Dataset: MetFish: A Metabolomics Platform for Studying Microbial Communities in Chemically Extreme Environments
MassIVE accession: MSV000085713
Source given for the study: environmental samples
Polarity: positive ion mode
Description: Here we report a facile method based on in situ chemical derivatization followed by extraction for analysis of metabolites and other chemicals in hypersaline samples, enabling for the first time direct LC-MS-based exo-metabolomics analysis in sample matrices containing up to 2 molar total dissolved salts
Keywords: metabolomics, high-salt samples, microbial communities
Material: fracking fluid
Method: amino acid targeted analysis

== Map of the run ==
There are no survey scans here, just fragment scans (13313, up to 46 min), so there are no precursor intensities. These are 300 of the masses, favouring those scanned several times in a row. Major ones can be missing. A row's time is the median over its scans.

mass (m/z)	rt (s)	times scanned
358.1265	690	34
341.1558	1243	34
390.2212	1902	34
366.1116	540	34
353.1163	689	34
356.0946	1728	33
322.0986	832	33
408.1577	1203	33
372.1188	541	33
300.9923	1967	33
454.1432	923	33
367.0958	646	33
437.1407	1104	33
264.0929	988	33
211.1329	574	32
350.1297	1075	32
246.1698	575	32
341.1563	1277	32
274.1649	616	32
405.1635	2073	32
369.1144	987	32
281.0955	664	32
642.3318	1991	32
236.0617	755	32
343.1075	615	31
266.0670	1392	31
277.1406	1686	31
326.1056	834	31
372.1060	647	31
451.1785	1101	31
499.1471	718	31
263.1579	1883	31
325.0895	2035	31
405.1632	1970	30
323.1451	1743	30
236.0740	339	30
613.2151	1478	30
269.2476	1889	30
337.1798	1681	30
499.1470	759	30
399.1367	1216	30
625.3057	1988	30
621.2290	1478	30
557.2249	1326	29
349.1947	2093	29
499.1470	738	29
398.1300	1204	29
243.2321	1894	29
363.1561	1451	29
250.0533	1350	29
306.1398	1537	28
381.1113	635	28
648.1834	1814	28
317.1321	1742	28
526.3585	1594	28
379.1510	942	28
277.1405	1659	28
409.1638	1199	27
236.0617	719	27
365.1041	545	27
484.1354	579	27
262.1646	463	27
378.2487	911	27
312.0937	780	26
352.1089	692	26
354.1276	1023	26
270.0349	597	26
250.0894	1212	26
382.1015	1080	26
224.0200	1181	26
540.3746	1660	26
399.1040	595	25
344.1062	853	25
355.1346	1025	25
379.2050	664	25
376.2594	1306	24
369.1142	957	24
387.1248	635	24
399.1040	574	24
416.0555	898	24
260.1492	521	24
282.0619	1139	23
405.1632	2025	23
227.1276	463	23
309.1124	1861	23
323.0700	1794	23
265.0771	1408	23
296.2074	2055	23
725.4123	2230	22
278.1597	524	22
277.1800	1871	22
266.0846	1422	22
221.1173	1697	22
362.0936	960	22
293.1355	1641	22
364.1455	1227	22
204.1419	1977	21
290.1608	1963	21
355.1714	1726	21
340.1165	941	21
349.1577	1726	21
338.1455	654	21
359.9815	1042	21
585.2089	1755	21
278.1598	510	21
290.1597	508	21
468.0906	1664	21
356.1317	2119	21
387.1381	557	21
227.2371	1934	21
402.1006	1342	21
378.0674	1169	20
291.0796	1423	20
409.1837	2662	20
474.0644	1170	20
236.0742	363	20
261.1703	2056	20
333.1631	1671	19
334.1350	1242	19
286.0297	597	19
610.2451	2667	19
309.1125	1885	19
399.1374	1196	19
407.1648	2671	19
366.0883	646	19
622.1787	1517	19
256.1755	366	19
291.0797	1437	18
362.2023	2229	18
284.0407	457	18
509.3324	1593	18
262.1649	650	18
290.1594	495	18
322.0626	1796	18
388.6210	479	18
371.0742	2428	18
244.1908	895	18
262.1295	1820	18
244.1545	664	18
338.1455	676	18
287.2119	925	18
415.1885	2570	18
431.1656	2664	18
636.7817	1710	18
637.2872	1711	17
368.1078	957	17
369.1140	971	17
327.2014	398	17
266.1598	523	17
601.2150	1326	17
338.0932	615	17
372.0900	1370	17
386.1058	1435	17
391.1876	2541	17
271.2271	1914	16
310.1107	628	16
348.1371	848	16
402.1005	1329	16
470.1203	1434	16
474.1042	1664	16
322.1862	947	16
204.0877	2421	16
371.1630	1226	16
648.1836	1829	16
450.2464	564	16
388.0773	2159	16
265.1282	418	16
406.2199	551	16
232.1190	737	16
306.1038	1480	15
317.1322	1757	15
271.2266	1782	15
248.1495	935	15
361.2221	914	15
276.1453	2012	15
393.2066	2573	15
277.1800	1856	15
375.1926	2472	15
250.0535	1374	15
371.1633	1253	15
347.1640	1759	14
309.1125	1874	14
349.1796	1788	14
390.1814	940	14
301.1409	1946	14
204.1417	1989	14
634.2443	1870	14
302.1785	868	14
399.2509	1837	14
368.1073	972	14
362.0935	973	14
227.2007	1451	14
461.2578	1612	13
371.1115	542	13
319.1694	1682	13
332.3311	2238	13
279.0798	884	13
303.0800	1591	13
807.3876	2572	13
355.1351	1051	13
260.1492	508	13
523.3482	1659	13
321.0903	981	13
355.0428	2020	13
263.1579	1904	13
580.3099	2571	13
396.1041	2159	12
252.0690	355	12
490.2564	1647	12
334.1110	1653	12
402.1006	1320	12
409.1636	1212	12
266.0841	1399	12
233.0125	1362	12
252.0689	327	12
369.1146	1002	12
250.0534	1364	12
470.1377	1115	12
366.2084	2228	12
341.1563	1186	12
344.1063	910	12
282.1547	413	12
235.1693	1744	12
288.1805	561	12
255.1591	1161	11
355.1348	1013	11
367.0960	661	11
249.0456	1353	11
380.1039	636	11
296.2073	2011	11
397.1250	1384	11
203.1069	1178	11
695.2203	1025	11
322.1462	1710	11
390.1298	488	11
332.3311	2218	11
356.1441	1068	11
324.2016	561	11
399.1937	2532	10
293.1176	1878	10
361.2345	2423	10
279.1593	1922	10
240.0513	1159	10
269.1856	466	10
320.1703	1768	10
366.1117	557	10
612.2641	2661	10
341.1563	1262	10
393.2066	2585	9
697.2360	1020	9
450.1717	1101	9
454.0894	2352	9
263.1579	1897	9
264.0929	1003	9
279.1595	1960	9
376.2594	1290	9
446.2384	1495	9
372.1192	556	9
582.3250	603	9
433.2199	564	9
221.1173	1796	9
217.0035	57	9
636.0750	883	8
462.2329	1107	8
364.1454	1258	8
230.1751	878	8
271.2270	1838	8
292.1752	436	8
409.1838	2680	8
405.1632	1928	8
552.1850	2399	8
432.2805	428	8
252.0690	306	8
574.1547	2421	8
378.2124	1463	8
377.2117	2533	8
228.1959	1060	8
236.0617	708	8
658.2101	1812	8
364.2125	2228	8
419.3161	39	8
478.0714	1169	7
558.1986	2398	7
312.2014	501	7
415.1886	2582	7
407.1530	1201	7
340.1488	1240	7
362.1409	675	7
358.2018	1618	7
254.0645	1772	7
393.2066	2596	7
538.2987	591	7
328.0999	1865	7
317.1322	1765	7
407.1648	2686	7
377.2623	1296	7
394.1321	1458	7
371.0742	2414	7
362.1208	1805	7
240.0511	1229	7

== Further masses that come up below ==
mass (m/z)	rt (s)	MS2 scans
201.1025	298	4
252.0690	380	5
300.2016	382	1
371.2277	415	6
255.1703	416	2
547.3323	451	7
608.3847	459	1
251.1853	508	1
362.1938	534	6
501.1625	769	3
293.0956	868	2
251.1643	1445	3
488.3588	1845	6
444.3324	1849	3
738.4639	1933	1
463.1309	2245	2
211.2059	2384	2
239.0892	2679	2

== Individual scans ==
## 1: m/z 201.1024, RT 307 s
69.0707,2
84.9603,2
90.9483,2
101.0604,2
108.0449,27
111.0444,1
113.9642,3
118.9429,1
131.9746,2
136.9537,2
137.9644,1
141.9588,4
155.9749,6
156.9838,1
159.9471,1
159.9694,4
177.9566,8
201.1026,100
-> [M+H]+ of C12H12N2O, probably 4,4`-Oxydianiline, Nc1ccc(Oc2ccc(N)cc2)cc1. Estimated probability 0.70.
Fragment ions:
69.0707 C5H9+ loss of C7H4N2O
108.0449 C6H6NO+ (*Oc1ccc(N)cc1)
201.1026 precursor
Possible structures for C12H12N2O [M+H]+ (probability):
4,4`-Oxydianiline, Nc1ccc(Oc2ccc(N)cc2)cc1 (0.70)
none of these (0.30)

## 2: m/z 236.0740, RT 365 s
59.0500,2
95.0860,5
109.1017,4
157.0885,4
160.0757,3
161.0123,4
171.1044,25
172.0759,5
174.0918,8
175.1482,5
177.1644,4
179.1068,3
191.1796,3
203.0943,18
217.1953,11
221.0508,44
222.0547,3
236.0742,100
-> Tentatively 5-(dimethylamino)naphthalene-1-sulfinic acid, CN(C)c1cccc2c(S(=O)O)cccc12 (C12H13NO2S, [M+H]+). Estimated probability 0.65. Class: Naphthalenes.
Fragment ions:
59.0500 C3H7O+ loss of C9H7NOS
95.0860 C7H11+ loss of C5H3NO2S
160.0757 C10H10NO+ loss of C2H4OS
172.0759 C11H10NO+ loss of CH4OS
174.0918 C11H12NO+ loss of CH2OS
203.0943 C12H13NO2+•
221.0508 C11H11NO2S+•
236.0742 precursor
Possible structures for C12H13NO2S [M+H]+ (probability):
5-(dimethylamino)naphthalene-1-sulfinic acid, CN(C)c1cccc2c(S(=O)O)cccc12 (0.65)
N,N-dimethyl-6-sulfonyl-5H-naphthalen-2-amine, CN(C)c1ccc2c(c1)C=CC(=S(=O)=O)C2 (0.04)
none of these (0.31)

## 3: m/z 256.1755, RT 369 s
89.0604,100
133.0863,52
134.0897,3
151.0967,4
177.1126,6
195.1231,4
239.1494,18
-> C10H22O6, seen as [M+NH4]+; assigned to pentaethylene glycol, OCCOCCOCCOCCOCCO. Estimated probability 0.91.
Fragment ions:
89.0604 C4H9O2+ (*CCOCCO)
133.0863 C6H13O3+ (*CCOCCOCCO)
177.1126 C8H17O4+ (*CCOCCOCCOCCO)
239.1494 C10H23O6+ loss of NH3
Possible structures for C10H22O6 [M+NH4]+ (probability):
pentaethylene glycol, OCCOCCOCCOCCOCCO (0.91)
none of these (0.09)

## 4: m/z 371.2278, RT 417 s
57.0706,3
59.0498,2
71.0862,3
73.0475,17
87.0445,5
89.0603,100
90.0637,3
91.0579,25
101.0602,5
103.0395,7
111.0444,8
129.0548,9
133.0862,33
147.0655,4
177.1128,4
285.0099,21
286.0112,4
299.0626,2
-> [M+H]+ of C16H34O9, probably Octaethylene glycol, OCCOCCOCCOCCOCCOCCOCCOCCO. Estimated probability 0.87.
Fragment ions:
87.0445 C4H7O2+
89.0603 C4H9O2+ (*CCOCCO)
101.0602 C5H9O2+
103.0395 C4H7O3+
111.0444 C6H7O2+
129.0548 C6H9O3+
133.0862 C6H13O3+ (*CCOCCOCCO)
177.1128 C8H17O4+ (*CCOCCOCCOCCO)
Possible structures for C16H34O9 [M+H]+ (probability):
Octaethylene glycol, OCCOCCOCCOCCOCCOCCOCCOCCO (0.87)
none of these (0.13)

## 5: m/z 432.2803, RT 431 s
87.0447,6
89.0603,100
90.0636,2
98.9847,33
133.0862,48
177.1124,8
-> C18H38O10, seen as [M+NH4]+; assigned to Nonaethylene glycol, OCCOCCOCCOCCOCCOCCOCCOCCOCCO. Estimated probability 0.91.
Fragment ions:
87.0447 C4H7O2+
89.0603 C4H9O2+ (*CCOCCO)
133.0862 C6H13O3+ (*CCOCCOCCO)
177.1124 C8H17O4+ (*CCOCCOCCOCCO)
Possible structures for C18H38O10 [M+NH4]+ (probability):
Nonaethylene glycol, OCCOCCOCCOCCOCCOCCOCCOCCOCCO (0.91)
none of these (0.09)

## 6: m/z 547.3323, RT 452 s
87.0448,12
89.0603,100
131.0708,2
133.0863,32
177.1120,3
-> [M+H]+ of C24H50O13, probably dodecaethylene glycol, OCCOCCOCCOCCOCCOCCOCCOCCOCCOCCOCCOCCO. Estimated probability 0.84.
Fragment ions:
87.0448 C4H7O2+
89.0603 C4H9O2+ (*CCOCCO)
133.0863 C6H13O3+ (*CCOCCOCCO)
Possible structures for C24H50O13 [M+H]+ (probability):
dodecaethylene glycol, OCCOCCOCCOCCOCCOCCOCCOCCOCCOCCOCCOCCO (0.84)
none of these (0.16)

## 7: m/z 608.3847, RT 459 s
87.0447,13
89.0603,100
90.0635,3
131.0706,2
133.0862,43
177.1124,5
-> Formula C26H54O14, ion [M+NH4]+. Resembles HO-PEG13-OH (OCCOCCOCCOCCOCCOCCOCCOCCOCCOCCOCCOCCOCCO) but not peak for peak; possibly an isomer.
Fragment ions:
87.0447 C4H7O2+
89.0603 C4H9O2+
133.0862 C6H13O3+
177.1124 C8H17O4+

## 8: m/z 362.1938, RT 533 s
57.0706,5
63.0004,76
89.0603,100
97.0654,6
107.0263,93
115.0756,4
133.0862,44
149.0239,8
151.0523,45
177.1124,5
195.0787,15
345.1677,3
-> Tentatively OCCOCCOCCOCCOCCOCCOCCCl (C14H29ClO7, [M+NH4]+). Estimated probability 0.59.
Fragment ions:
57.0706 C4H9+
63.0004 C2H4Cl+
89.0603 C4H9O2+
97.0654 C6H9O+
107.0263 C4H8ClO+
115.0756 C6H11O2+
133.0862 C6H13O3+
151.0523 C6H12ClO2+
177.1124 C8H17O4+
195.0787 C8H16ClO3+
Possible structures for C14H29ClO7 [M+NH4]+ (probability):
OCCOCCOCCOCCOCCOCCOCCCl (0.59)
none of these (0.41)

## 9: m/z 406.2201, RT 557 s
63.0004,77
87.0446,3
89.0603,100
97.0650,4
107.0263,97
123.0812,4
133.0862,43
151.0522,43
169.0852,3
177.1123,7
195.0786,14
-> [M+NH4]+ of C16H33ClO8, probably OCCOCCOCCOCCOCCOCCOCCOCCCl. Estimated probability 0.74.
Fragment ions:
63.0004 C2H4Cl+
89.0603 C4H9O2+ (*CCOCCO)
107.0263 C4H8ClO+ (*CCOCCCl)
133.0862 C6H13O3+ (*CCOCCOCCO)
151.0522 C6H12ClO2+ (*CCOCCOCCCl)
177.1123 C8H17O4+ (*CCOCCOCCOCCO)
195.0786 C8H16ClO3+ (*CCOCCOCCOCCCl)
Possible structures for C16H33ClO8 [M+NH4]+ (probability):
OCCOCCOCCOCCOCCOCCOCCOCCCl (0.74)
none of these (0.26)

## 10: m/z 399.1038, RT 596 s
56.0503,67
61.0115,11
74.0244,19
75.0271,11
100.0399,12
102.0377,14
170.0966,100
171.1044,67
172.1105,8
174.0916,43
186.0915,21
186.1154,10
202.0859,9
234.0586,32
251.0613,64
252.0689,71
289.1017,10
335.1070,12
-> [M+H]+ of C17H22N2O5S2; a weak lead is CN(C)c1cccc2c(S(=O)(=O)NC(CCS(C)=O)C(=O)O)cccc12 or something close to it. Estimated probability 0.51.
Fragment ions:
56.0503 C3H6N+
61.0115 C2H5S+
74.0244 C2H4NO2+
75.0271 C3H7S+
100.0399 C4H6NO2+
102.0377 C4H8NS+
174.0916 C11H12NO+
186.0915 C12H12NO+
186.1154 C12H14N2+•
234.0586 C12H12NO2S+ loss of C5H11NO3S
251.0613 C12H13NO3S+•
289.1017 C15H17N2O2S+ loss of C2H6O3S
335.1070 C16H19N2O4S+ loss of CH4OS
Possible structures for C17H22N2O5S2 [M+H]+ (probability):
CN(C)c1cccc2c(S(=O)(=O)NC(CCS(C)=O)C(=O)O)cccc12 (0.33)
none of these (0.67)

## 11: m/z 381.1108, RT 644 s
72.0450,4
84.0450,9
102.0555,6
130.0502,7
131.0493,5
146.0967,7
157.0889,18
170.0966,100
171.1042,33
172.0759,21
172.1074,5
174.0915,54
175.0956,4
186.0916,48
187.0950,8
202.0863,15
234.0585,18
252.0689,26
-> Tentatively CN(C)c1cccc2c(S(=O)(=O)NC(CCC(=O)O)C(=O)O)cccc12 (C17H20N2O6S, [M+H]+). Estimated probability 0.56.
Fragment ions:
84.0450 C4H6NO+
102.0555 C4H8NO2+
130.0502 C5H8NO3+
131.0493 C9H7O+
146.0967 C10H12N+
157.0889 C11H11N+•
172.0759 C11H10NO+
174.0915 C11H12NO+
186.0916 C12H12NO+ loss of C5H9NO5S
202.0863 C12H12NO2+ loss of C5H9NO4S
234.0585 C12H12NO2S+ loss of C5H9NO4
Possible structures for C17H20N2O6S [M+H]+ (probability):
CN(C)c1cccc2c(S(=O)(=O)NC(CCC(=O)O)C(=O)O)cccc12 (0.56)
none of these (0.44)

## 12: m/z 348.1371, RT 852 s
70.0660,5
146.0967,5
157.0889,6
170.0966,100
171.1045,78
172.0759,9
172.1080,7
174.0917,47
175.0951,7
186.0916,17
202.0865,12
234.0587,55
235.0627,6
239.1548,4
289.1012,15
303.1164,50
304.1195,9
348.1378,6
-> [M+H]+ of C17H21N3O3S; a weak lead is CN(C)c1cccc2c(S(=O)(=O)N3CCCC3C(N)=O)cccc12 or something close to it. Estimated probability 0.51.
Fragment ions:
70.0660 C4H8N+
146.0967 C10H12N+
172.0759 C11H10NO+ loss of C6H12N2O2S
174.0917 C11H12NO+ loss of C6H10N2O2S
186.0916 C12H12NO+ loss of C5H10N2O2S
202.0865 C12H12NO2+ loss of C5H10N2OS
234.0587 C12H12NO2S+ loss of C5H10N2O
239.1548 C16H19N2+ loss of CH3NO3S
289.1012 C15H17N2O2S+ loss of C2H5NO
348.1378 precursor
Possible structures for C17H21N3O3S [M+H]+ (probability):
CN(C)c1cccc2c(S(=O)(=O)N3CCCC3C(N)=O)cccc12 (0.27)
none of these (0.73)

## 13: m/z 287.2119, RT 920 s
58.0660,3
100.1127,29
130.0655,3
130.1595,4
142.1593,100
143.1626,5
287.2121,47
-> Tentatively 2-(dibutylamino)-1-(1H-indol-3-yl)ethanone, CCCCN(CCCC)CC(=O)c1c[nH]c2ccccc12 (C18H26N2O, [M+H]+). Estimated probability 0.67.
Fragment ions:
100.1127 C6H14N+ loss of C12H13NO
142.1593 C9H20N+ loss of C9H7NO
287.2121 precursor
Possible structures for C18H26N2O [M+H]+ (probability):
2-(dibutylamino)-1-(1H-indol-3-yl)ethanone, CCCCN(CCCC)CC(=O)c1c[nH]c2ccccc12 (0.67)
2-[bis(2-methylpropyl)amino]-1-(1H-indol-3-yl)ethanone, CC(C)CN(CC(=O)c1c[nH]c2ccccc12)CC(C)C (0.07)
none of these (0.26)

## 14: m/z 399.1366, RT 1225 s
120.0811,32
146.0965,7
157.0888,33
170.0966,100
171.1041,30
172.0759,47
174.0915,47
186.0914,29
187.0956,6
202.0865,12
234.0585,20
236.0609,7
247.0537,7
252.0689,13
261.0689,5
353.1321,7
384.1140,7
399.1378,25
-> Tentatively CN(C)c1cccc2c(S(=O)(=O)NC(Cc3ccccc3)C(=O)O)cccc12 (C21H22N2O4S, [M+H]+). Estimated probability 0.56.
Fragment ions:
120.0811 C8H10N+
146.0965 C10H12N+
157.0888 C11H11N+•
172.0759 C11H10NO+
174.0915 C11H12NO+
186.0914 C12H12NO+
202.0865 C12H12NO2+ loss of C9H11NO2S
234.0585 C12H12NO2S+ loss of C9H11NO2
247.0537 C12H11N2O2S+ loss of C9H12O2
399.1378 precursor
Possible structures for C21H22N2O4S [M+H]+ (probability):
CN(C)c1cccc2c(S(=O)(=O)NC(Cc3ccccc3)C(=O)O)cccc12 (0.56)
none of these (0.44)

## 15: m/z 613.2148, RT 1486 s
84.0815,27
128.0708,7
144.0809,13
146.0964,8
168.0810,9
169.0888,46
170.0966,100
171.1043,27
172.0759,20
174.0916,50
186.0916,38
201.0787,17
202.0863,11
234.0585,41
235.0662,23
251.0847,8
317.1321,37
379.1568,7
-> Tentatively CN(C)c1cccc2c(S(=O)(=O)NCCCCC(NS(=O)(=O)c3cccc4c(N(C)C)cccc34)C(=O)O)cccc12 (C30H36N4O6S2, [M+H]+). Estimated probability 0.56.
Fragment ions:
84.0815 C5H10N+
128.0708 C6H10NO2+
144.0809 C10H10N+
146.0964 C10H12N+
169.0888 C12H11N+•
172.0759 C11H10NO+
174.0916 C11H12NO+
186.0916 C12H12NO+
201.0787 C10H9N4O+
202.0863 C12H12NO2+
234.0585 C12H12NO2S+
235.0662 C10H11N4OS+
317.1321 C9H25N4O4S2+
Possible structures for C30H36N4O6S2 [M+H]+ (probability):
CN(C)c1cccc2c(S(=O)(=O)NCCCCC(NS(=O)(=O)c3cccc4c(N(C)C)cccc34)C(=O)O)cccc12 (0.56)
none of these (0.44)

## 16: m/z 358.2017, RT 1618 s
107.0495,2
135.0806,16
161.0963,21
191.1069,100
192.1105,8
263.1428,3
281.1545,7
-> [M+NH4]+ of Bisphenol A diglycidyl ether (C21H24O4); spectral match. CC(C)(c1ccc(OCC2CO2)cc1)c1ccc(OCC2CO2)cc1 A positional isomer or stereoisomer could give the same spectrum.
Fragment ions:
107.0495 C7H7O+
135.0806 C9H11O+
161.0963 C11H13O+ loss of C10H15NO3
191.1069 C12H15O2+ (*C(C)(C)c1ccc(OCC2CO2)cc1)
281.1545 C19H21O2+ loss of C2H7NO2

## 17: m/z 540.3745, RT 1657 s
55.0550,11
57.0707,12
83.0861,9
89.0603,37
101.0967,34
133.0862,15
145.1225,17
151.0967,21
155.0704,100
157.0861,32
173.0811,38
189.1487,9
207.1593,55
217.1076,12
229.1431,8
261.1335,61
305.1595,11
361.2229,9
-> [M+NH4]+ of C26H50O10; a weak lead is bis[2-[2-(2-butoxyethoxy)ethoxy]ethyl] hexanedioate, CCCCOCCOCCOCCOC(=O)CCCCC(=O)OCCOCCOCCOCCCC or something close to it. Estimated probability 0.52.
Fragment ions:
55.0550 C4H7+
57.0707 C4H9+
83.0861 C6H11+
89.0603 C4H9O2+
101.0967 C6H13O+
133.0862 C6H13O3+
145.1225 C8H17O2+
151.0967 C6H15O4+
155.0704 C8H11O3+
157.0861 C8H13O3+
173.0811 C8H13O4+
189.1487 C10H21O3+
207.1593 C10H23O4+
217.1076 C10H17O5+
261.1335 C12H21O6+
Possible structures for C26H50O10 [M+NH4]+ (probability):
bis[2-[2-(2-butoxyethoxy)ethoxy]ethyl] hexanedioate, CCCCOCCOCCOCCOC(=O)CCCCC(=O)OCCOCCOCCOCCCC (0.29)
none of these (0.71)

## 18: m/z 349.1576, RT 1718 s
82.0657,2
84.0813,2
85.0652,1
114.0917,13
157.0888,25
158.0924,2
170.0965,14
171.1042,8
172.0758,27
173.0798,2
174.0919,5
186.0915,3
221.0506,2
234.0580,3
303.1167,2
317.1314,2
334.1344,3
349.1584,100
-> [M+H]+ of C18H24N2O3S; a weak lead is COCC1CCCN1S(=O)(=O)c1cccc2c(N(C)C)cccc12 or something close to it. Estimated probability 0.52. Class: Naphthalenes.
Fragment ions:
82.0657 C5H8N+
84.0813 C5H10N+
85.0652 C5H9O+
114.0917 C6H12NO+
157.0888 C11H11N+•
172.0758 C11H10NO+ loss of C7H15NO2S
174.0919 C11H12NO+ loss of C7H13NO2S
186.0915 C12H12NO+ loss of C6H13NO2S
303.1167 C16H19N2O2S+ loss of C2H6O
349.1584 precursor
Possible structures for C18H24N2O3S [M+H]+ (probability):
COCC1CCCN1S(=O)(=O)c1cccc2c(N(C)C)cccc12 (0.33)
none of these (0.67)

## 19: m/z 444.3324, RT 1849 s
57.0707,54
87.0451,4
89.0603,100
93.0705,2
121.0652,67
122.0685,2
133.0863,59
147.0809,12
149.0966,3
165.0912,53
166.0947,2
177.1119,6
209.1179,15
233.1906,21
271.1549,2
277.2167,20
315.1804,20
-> [M+NH4]+ of C24H42O6; a weak lead is CC(C)(C)CC(C)(C)c1ccc(OCCOCCOCCOCCOCCO)cc1 or something close to it. Estimated probability 0.52.
Fragment ions:
57.0707 C4H9+
87.0451 C4H7O2+
121.0652 C8H9O+
147.0809 C10H11O+
165.0912 C10H13O2+
209.1179 C12H17O3+
233.1906 C16H25O+
Possible structures for C24H42O6 [M+NH4]+ (probability):
CC(C)(C)CC(C)(C)c1ccc(OCCOCCOCCOCCOCCO)cc1 (0.44)
none of these (0.56)

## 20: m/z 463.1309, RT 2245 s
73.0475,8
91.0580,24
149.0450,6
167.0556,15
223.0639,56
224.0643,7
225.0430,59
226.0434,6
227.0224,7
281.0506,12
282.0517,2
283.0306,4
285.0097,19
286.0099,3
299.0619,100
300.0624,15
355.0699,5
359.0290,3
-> Level 2: C23H25F3N2O5S | [M+H-2H2O]+ | CC1CN(c2ccc(OC(F)(F)F)cc2)CC(C)N1S(=O)(=O)c1cccc2c1CC(C(=O)O)C2.
Fragment ions:
91.0580 C4H11S+
299.0619 C16H13NO3S+•
355.0699 C19H10F3N2O2+

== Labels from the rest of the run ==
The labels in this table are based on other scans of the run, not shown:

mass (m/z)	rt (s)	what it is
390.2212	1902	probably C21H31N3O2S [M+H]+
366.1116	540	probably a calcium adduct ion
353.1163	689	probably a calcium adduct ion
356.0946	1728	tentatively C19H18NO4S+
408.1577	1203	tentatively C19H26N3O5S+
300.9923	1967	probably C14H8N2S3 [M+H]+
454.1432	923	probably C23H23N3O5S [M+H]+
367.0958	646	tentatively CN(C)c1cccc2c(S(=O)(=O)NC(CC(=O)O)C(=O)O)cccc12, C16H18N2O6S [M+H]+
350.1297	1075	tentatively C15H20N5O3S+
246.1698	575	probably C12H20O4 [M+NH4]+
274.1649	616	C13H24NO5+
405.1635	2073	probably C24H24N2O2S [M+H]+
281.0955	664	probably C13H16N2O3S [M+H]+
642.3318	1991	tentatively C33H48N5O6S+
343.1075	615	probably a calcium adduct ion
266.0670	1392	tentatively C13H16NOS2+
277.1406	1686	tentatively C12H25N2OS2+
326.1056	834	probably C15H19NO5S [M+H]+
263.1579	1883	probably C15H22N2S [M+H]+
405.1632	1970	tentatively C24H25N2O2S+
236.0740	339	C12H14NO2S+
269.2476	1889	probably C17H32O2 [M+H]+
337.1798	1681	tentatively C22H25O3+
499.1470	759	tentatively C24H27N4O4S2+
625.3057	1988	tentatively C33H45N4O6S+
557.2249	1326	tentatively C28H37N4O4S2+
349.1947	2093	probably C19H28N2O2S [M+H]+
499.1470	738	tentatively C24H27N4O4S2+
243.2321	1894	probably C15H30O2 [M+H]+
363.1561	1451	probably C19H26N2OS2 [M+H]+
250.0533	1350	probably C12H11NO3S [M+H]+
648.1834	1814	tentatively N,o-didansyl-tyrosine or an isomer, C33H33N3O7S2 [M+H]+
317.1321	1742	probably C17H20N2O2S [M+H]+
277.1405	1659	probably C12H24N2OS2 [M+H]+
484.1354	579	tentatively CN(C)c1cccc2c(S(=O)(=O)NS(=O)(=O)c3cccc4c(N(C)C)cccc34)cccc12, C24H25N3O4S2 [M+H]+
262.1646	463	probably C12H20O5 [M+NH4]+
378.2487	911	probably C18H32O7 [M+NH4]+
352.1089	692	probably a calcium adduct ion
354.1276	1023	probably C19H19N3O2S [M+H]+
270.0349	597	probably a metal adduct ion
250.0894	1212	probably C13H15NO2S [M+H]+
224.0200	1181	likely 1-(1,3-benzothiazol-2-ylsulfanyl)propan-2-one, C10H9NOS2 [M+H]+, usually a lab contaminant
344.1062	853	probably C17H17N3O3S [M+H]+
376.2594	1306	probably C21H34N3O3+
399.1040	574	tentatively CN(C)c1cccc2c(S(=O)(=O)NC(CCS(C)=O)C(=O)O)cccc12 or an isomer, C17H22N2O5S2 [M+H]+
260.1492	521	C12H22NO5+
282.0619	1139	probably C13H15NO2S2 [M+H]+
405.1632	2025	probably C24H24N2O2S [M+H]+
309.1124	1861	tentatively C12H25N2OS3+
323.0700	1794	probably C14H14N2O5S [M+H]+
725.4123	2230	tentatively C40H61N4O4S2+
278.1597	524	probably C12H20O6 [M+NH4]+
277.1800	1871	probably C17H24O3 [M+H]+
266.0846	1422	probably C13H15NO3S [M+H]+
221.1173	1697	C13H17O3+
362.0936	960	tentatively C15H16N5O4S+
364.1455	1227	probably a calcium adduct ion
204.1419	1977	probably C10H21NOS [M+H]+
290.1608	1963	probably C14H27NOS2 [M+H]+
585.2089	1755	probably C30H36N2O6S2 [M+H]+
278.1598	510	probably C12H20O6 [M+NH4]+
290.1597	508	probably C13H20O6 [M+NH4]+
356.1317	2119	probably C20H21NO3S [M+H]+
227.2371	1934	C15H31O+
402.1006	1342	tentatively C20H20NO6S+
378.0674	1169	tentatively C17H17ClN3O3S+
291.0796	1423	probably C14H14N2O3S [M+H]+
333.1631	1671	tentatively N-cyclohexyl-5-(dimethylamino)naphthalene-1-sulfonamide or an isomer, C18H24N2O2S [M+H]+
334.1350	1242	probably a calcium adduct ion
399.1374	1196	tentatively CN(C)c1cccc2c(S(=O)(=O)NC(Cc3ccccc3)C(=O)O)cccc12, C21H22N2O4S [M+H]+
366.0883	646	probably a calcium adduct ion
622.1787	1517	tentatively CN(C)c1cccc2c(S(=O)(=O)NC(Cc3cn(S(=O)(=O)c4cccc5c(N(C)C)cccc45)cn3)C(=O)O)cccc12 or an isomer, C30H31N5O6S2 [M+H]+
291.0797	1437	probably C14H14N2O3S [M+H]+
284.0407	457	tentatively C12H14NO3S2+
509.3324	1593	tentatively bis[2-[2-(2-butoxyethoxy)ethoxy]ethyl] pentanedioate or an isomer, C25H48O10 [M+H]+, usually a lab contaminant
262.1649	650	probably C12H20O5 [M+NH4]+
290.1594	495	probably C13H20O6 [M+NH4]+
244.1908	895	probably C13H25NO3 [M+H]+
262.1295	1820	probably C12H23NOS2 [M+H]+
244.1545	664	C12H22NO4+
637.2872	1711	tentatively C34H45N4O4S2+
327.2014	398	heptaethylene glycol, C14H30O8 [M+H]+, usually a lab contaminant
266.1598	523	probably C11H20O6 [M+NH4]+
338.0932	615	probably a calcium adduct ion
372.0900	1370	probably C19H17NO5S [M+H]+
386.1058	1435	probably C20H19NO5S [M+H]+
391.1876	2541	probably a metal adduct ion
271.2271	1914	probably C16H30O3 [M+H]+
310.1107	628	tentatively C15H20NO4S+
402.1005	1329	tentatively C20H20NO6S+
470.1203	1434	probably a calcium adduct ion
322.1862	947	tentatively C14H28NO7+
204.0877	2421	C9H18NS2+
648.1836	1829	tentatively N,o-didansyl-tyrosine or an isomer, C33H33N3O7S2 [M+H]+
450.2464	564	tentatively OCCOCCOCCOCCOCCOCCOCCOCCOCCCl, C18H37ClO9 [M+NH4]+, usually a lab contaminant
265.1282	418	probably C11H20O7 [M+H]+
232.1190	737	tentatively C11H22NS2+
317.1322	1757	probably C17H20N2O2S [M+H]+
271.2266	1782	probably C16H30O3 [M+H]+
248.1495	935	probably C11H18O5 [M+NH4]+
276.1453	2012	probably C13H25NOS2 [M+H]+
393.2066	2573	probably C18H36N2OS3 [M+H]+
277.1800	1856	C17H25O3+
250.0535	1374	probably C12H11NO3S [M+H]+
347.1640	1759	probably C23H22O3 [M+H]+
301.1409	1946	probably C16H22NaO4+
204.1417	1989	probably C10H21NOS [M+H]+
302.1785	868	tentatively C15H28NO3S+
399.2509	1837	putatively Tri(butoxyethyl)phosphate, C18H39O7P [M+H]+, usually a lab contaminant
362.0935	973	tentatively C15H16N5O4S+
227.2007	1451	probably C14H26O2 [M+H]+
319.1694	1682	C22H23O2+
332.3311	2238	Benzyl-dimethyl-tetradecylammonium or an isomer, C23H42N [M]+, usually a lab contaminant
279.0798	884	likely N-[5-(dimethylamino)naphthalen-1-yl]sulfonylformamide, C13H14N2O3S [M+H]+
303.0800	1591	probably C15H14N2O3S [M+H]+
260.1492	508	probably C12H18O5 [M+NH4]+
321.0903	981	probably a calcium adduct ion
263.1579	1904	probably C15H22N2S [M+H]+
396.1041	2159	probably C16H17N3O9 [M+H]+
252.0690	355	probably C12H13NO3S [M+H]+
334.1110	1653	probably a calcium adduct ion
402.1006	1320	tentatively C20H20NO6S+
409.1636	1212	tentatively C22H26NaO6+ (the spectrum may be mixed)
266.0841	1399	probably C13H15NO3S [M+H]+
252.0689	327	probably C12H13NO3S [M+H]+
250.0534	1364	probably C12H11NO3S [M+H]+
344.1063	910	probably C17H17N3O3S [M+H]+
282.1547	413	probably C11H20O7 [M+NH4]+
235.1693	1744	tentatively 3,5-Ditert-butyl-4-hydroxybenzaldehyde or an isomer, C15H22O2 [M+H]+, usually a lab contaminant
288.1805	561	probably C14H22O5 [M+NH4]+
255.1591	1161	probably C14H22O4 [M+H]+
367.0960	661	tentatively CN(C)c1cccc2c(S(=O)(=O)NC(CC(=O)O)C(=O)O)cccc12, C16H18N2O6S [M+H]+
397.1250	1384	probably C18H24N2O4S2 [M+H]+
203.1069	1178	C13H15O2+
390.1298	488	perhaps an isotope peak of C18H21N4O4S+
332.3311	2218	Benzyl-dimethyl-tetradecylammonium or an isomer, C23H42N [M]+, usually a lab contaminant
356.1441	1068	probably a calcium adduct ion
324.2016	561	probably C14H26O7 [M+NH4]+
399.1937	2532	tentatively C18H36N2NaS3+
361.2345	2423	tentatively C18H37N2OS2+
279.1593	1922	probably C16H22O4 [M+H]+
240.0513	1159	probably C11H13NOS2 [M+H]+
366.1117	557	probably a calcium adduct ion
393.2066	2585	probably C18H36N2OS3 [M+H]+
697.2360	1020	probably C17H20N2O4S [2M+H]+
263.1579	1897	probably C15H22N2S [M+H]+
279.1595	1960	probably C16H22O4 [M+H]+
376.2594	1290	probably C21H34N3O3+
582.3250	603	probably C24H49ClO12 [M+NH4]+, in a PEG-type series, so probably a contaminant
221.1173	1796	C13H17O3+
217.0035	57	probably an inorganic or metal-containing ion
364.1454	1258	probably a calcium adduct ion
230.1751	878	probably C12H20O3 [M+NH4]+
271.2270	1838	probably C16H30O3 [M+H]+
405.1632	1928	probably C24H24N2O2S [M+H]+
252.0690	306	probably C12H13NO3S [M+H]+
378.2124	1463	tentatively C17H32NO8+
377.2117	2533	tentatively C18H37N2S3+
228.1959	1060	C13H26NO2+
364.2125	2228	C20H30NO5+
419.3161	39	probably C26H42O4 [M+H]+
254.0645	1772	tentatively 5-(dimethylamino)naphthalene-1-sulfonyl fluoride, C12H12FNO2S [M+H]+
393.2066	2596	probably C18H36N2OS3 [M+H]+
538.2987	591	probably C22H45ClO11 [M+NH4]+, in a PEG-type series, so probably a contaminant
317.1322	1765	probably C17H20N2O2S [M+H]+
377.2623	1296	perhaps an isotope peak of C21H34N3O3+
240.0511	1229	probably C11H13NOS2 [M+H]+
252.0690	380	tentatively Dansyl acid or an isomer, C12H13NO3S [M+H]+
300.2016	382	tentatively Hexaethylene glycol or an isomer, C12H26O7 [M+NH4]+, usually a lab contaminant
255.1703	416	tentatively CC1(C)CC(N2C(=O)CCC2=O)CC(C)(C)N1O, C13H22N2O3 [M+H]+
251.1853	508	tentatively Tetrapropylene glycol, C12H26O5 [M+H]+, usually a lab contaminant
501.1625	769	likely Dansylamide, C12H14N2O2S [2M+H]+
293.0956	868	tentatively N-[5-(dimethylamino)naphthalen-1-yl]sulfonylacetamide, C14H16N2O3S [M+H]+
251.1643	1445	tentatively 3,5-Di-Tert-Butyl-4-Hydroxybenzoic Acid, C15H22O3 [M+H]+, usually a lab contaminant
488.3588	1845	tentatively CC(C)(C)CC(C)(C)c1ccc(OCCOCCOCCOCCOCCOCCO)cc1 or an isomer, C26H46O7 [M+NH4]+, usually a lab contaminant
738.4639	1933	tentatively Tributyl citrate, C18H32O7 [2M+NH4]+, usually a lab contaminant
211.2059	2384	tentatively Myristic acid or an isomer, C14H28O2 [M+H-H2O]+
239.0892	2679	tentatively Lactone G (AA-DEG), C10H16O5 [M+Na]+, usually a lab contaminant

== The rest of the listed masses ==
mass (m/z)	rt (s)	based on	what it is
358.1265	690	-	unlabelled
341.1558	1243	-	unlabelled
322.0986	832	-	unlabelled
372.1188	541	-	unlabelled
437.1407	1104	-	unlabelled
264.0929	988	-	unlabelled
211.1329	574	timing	probably [M+H-H2O]+ of the molecule that gives 246.1698 (C12H20O4)
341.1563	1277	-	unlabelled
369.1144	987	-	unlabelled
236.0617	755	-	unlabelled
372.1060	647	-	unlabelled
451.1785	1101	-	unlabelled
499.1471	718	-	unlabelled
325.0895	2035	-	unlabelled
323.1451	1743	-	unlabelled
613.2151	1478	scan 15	tentatively CN(C)c1cccc2c(S(=O)(=O)NCCCCC(NS(=O)(=O)c3cccc4c(N(C)C)cccc34)C(=O)O)cccc12, C30H36N4O6S2 [M+H]+
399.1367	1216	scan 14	tentatively CN(C)c1cccc2c(S(=O)(=O)NC(Cc3ccccc3)C(=O)O)cccc12, C21H22N2O4S [M+H]+
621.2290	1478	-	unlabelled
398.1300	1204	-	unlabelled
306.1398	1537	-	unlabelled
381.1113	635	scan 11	tentatively CN(C)c1cccc2c(S(=O)(=O)NC(CCC(=O)O)C(=O)O)cccc12, C17H20N2O6S [M+H]+
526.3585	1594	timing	probably [M+NH4]+ of the molecule that gives 509.3324 (C25H48O10), usually a lab contaminant
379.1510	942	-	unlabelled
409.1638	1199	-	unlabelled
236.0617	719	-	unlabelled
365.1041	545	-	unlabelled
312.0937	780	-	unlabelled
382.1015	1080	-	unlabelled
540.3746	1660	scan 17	tentatively bis[2-[2-(2-butoxyethoxy)ethoxy]ethyl] hexanedioate or an isomer, C26H50O10 [M+NH4]+, usually a lab contaminant
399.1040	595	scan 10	tentatively CN(C)c1cccc2c(S(=O)(=O)NC(CCS(C)=O)C(=O)O)cccc12 or an isomer, C17H22N2O5S2 [M+H]+
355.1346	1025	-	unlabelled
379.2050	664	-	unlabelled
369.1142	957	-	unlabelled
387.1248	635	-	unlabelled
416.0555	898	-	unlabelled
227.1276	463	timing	probably [M+H-H2O]+ of the molecule that gives 262.1646 (C12H20O5)
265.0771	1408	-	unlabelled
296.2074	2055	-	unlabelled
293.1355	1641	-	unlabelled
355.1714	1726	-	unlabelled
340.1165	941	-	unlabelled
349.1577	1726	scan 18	tentatively COCC1CCCN1S(=O)(=O)c1cccc2c(N(C)C)cccc12 or an isomer, C18H24N2O3S [M+H]+
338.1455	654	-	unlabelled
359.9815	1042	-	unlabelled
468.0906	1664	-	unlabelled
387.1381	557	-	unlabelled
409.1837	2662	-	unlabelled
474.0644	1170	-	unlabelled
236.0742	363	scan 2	tentatively 5-(dimethylamino)naphthalene-1-sulfinic acid, C12H13NO2S [M+H]+
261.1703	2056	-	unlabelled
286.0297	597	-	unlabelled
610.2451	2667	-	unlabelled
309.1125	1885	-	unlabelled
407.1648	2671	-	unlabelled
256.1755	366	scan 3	pentaethylene glycol, C10H22O6 [M+NH4]+, usually a lab contaminant
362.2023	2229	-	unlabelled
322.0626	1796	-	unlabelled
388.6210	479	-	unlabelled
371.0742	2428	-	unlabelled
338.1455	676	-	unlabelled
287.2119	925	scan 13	tentatively 2-(dibutylamino)-1-(1H-indol-3-yl)ethanone, C18H26N2O [M+H]+
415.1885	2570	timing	probably [M+Na]+ of the molecule that gives 393.2066 (C18H36N2OS3)
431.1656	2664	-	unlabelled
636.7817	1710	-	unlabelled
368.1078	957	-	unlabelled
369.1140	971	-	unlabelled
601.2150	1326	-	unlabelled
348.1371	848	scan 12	tentatively CN(C)c1cccc2c(S(=O)(=O)N3CCCC3C(N)=O)cccc12 or an isomer, C17H21N3O3S [M+H]+
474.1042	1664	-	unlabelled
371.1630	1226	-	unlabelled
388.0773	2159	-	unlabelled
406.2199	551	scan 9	likely OCCOCCOCCOCCOCCOCCOCCOCCCl, C16H33ClO8 [M+NH4]+, usually a lab contaminant
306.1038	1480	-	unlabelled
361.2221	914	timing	probably [M+H]+ of the molecule that gives 378.2487 (C18H32O7)
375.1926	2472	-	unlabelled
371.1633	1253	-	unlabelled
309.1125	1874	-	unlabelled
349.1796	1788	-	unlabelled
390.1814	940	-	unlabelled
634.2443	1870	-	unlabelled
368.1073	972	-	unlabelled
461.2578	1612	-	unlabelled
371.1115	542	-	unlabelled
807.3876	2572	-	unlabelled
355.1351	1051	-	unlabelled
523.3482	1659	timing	probably [M+H]+ of the molecule that gives 540.3746 (C26H50O10), usually a lab contaminant
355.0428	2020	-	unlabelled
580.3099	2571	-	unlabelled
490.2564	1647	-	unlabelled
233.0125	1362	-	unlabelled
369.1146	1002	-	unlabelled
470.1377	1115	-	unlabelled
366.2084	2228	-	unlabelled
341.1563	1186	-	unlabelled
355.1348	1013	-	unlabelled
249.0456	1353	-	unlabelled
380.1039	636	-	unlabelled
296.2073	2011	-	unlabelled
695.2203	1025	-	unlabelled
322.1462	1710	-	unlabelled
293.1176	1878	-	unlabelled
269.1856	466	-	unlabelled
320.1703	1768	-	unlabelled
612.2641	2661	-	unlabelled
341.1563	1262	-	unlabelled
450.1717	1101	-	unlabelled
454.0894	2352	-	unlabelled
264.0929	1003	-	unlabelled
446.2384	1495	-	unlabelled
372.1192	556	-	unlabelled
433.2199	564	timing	probably [M+H]+ of the molecule that gives 450.2464 (tentatively OCCOCCOCCOCCOCCOCCOCCOCCOCCCl), usually a lab contaminant
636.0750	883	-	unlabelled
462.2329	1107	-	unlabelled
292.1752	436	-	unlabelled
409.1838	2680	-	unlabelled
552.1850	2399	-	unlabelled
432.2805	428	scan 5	Nonaethylene glycol, C18H38O10 [M+NH4]+, usually a lab contaminant
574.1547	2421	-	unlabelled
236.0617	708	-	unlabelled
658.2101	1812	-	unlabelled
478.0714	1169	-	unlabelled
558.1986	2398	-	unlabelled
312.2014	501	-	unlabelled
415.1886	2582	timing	probably [M+Na]+ of the molecule that gives 393.2066 (C18H36N2OS3)
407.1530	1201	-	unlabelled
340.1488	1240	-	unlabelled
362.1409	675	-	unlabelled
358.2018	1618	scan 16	putatively Bisphenol A diglycidyl ether, C21H24O4 [M+NH4]+, usually a lab contaminant
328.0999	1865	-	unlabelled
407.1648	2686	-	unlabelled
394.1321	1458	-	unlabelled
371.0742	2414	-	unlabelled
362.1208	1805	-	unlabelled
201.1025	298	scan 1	likely 4,4`-Oxydianiline, C12H12N2O [M+H]+, usually a lab contaminant
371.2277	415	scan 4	likely Octaethylene glycol, C16H34O9 [M+H]+, usually a lab contaminant
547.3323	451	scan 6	likely dodecaethylene glycol, C24H50O13 [M+H]+, usually a lab contaminant
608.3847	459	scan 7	tentatively HO-PEG13-OH or an isomer, C26H54O14 [M+NH4]+, usually a lab contaminant
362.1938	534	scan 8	tentatively OCCOCCOCCOCCOCCOCCOCCCl, C14H29ClO7 [M+NH4]+, usually a lab contaminant
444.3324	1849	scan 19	tentatively CC(C)(C)CC(C)(C)c1ccc(OCCOCCOCCOCCOCCO)cc1 or an isomer, C24H42O6 [M+NH4]+, usually a lab contaminant
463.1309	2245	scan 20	putatively CC1CN(c2ccc(OC(F)(F)F)cc2)CC(C)N1S(=O)(=O)c1cccc2c1CC(C(=O)O)C2, C23H25F3N2O5S [M+H-2H2O]+

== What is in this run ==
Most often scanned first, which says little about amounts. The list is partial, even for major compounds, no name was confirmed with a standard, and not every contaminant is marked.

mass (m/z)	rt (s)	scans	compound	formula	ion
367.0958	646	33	tentatively CN(C)c1cccc2c(S(=O)(=O)NC(CC(=O)O)C(=O)O)cccc12	C16H18N2O6S	[M+H]+
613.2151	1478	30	tentatively CN(C)c1cccc2c(S(=O)(=O)NCCCCC(NS(=O)(=O)c3cccc4c(N(C)C)cccc34)C(=O)O)cccc12	C30H36N4O6S2	[M+H]+
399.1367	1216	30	tentatively CN(C)c1cccc2c(S(=O)(=O)NC(Cc3ccccc3)C(=O)O)cccc12	C21H22N2O4S	[M+H]+
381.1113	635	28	tentatively CN(C)c1cccc2c(S(=O)(=O)NC(CCC(=O)O)C(=O)O)cccc12	C17H20N2O6S	[M+H]+
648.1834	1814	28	tentatively N,o-didansyl-tyrosine or an isomer	C33H33N3O7S2	[M+H]+
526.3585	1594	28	tentatively bis[2-[2-(2-butoxyethoxy)ethoxy]ethyl] pentanedioate or an isomer, usually a lab contaminant	C25H48O10	probably [M+NH4]+
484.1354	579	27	tentatively CN(C)c1cccc2c(S(=O)(=O)NS(=O)(=O)c3cccc4c(N(C)C)cccc34)cccc12	C24H25N3O4S2	[M+H]+
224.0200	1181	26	likely 1-(1,3-benzothiazol-2-ylsulfanyl)propan-2-one, usually a lab contaminant	C10H9NOS2	[M+H]+
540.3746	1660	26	tentatively bis[2-[2-(2-butoxyethoxy)ethoxy]ethyl] hexanedioate or an isomer, usually a lab contaminant	C26H50O10	[M+NH4]+
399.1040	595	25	tentatively CN(C)c1cccc2c(S(=O)(=O)NC(CCS(C)=O)C(=O)O)cccc12 or an isomer	C17H22N2O5S2	[M+H]+
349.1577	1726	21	tentatively COCC1CCCN1S(=O)(=O)c1cccc2c(N(C)C)cccc12 or an isomer	C18H24N2O3S	[M+H]+
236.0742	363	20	tentatively 5-(dimethylamino)naphthalene-1-sulfinic acid	C12H13NO2S	[M+H]+
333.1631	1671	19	tentatively N-cyclohexyl-5-(dimethylamino)naphthalene-1-sulfonamide or an isomer	C18H24N2O2S	[M+H]+
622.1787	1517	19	tentatively CN(C)c1cccc2c(S(=O)(=O)NC(Cc3cn(S(=O)(=O)c4cccc5c(N(C)C)cccc45)cn3)C(=O)O)cccc12 or an isomer	C30H31N5O6S2	[M+H]+
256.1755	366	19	pentaethylene glycol, usually a lab contaminant	C10H22O6	[M+NH4]+
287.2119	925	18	tentatively 2-(dibutylamino)-1-(1H-indol-3-yl)ethanone	C18H26N2O	[M+H]+
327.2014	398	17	heptaethylene glycol, usually a lab contaminant	C14H30O8	[M+H]+
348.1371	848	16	tentatively CN(C)c1cccc2c(S(=O)(=O)N3CCCC3C(N)=O)cccc12 or an isomer	C17H21N3O3S	[M+H]+
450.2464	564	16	tentatively OCCOCCOCCOCCOCCOCCOCCOCCOCCCl, usually a lab contaminant	C18H37ClO9	[M+NH4]+
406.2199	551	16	likely OCCOCCOCCOCCOCCOCCOCCOCCCl, usually a lab contaminant	C16H33ClO8	[M+NH4]+
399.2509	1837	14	putatively Tri(butoxyethyl)phosphate, usually a lab contaminant	C18H39O7P	[M+H]+
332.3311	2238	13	Benzyl-dimethyl-tetradecylammonium or an isomer, usually a lab contaminant	C23H42N	[M]+
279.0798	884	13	likely N-[5-(dimethylamino)naphthalen-1-yl]sulfonylformamide	C13H14N2O3S	[M+H]+
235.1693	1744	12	tentatively 3,5-Ditert-butyl-4-hydroxybenzaldehyde or an isomer, usually a lab contaminant	C15H22O2	[M+H]+
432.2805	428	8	Nonaethylene glycol, usually a lab contaminant	C18H38O10	[M+NH4]+
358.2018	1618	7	putatively Bisphenol A diglycidyl ether, usually a lab contaminant	C21H24O4	[M+NH4]+
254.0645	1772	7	tentatively 5-(dimethylamino)naphthalene-1-sulfonyl fluoride	C12H12FNO2S	[M+H]+
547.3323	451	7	likely dodecaethylene glycol, usually a lab contaminant	C24H50O13	[M+H]+
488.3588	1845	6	tentatively CC(C)(C)CC(C)(C)c1ccc(OCCOCCOCCOCCOCCOCCO)cc1 or an isomer, usually a lab contaminant	C26H46O7	[M+NH4]+
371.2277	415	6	likely Octaethylene glycol, usually a lab contaminant	C16H34O9	[M+H]+
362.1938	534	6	tentatively OCCOCCOCCOCCOCCOCCOCCCl, usually a lab contaminant	C14H29ClO7	[M+NH4]+
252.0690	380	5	tentatively Dansyl acid or an isomer	C12H13NO3S	[M+H]+
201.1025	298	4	likely 4,4`-Oxydianiline, usually a lab contaminant	C12H12N2O	[M+H]+
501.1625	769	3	likely Dansylamide	C12H14N2O2S	[2M+H]+
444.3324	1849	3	tentatively CC(C)(C)CC(C)(C)c1ccc(OCCOCCOCCOCCOCCO)cc1 or an isomer, usually a lab contaminant	C24H42O6	[M+NH4]+
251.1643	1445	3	tentatively 3,5-Di-Tert-Butyl-4-Hydroxybenzoic Acid, usually a lab contaminant	C15H22O3	[M+H]+
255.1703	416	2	tentatively CC1(C)CC(N2C(=O)CCC2=O)CC(C)(C)N1O	C13H22N2O3	[M+H]+
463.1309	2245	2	putatively CC1CN(c2ccc(OC(F)(F)F)cc2)CC(C)N1S(=O)(=O)c1cccc2c1CC(C(=O)O)C2	C23H25F3N2O5S	[M+H-2H2O]+
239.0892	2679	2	tentatively Lactone G (AA-DEG), usually a lab contaminant	C10H16O5	[M+Na]+
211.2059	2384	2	tentatively Myristic acid or an isomer	C14H28O2	[M+H-H2O]+
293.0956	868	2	tentatively N-[5-(dimethylamino)naphthalen-1-yl]sulfonylacetamide	C14H16N2O3S	[M+H]+
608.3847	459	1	tentatively HO-PEG13-OH or an isomer, usually a lab contaminant	C26H54O14	[M+NH4]+
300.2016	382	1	tentatively Hexaethylene glycol or an isomer, usually a lab contaminant	C12H26O7	[M+NH4]+
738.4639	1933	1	tentatively Tributyl citrate, usually a lab contaminant	C18H32O7	[2M+NH4]+
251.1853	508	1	tentatively Tetrapropylene glycol, usually a lab contaminant	C12H26O5	[M+H]+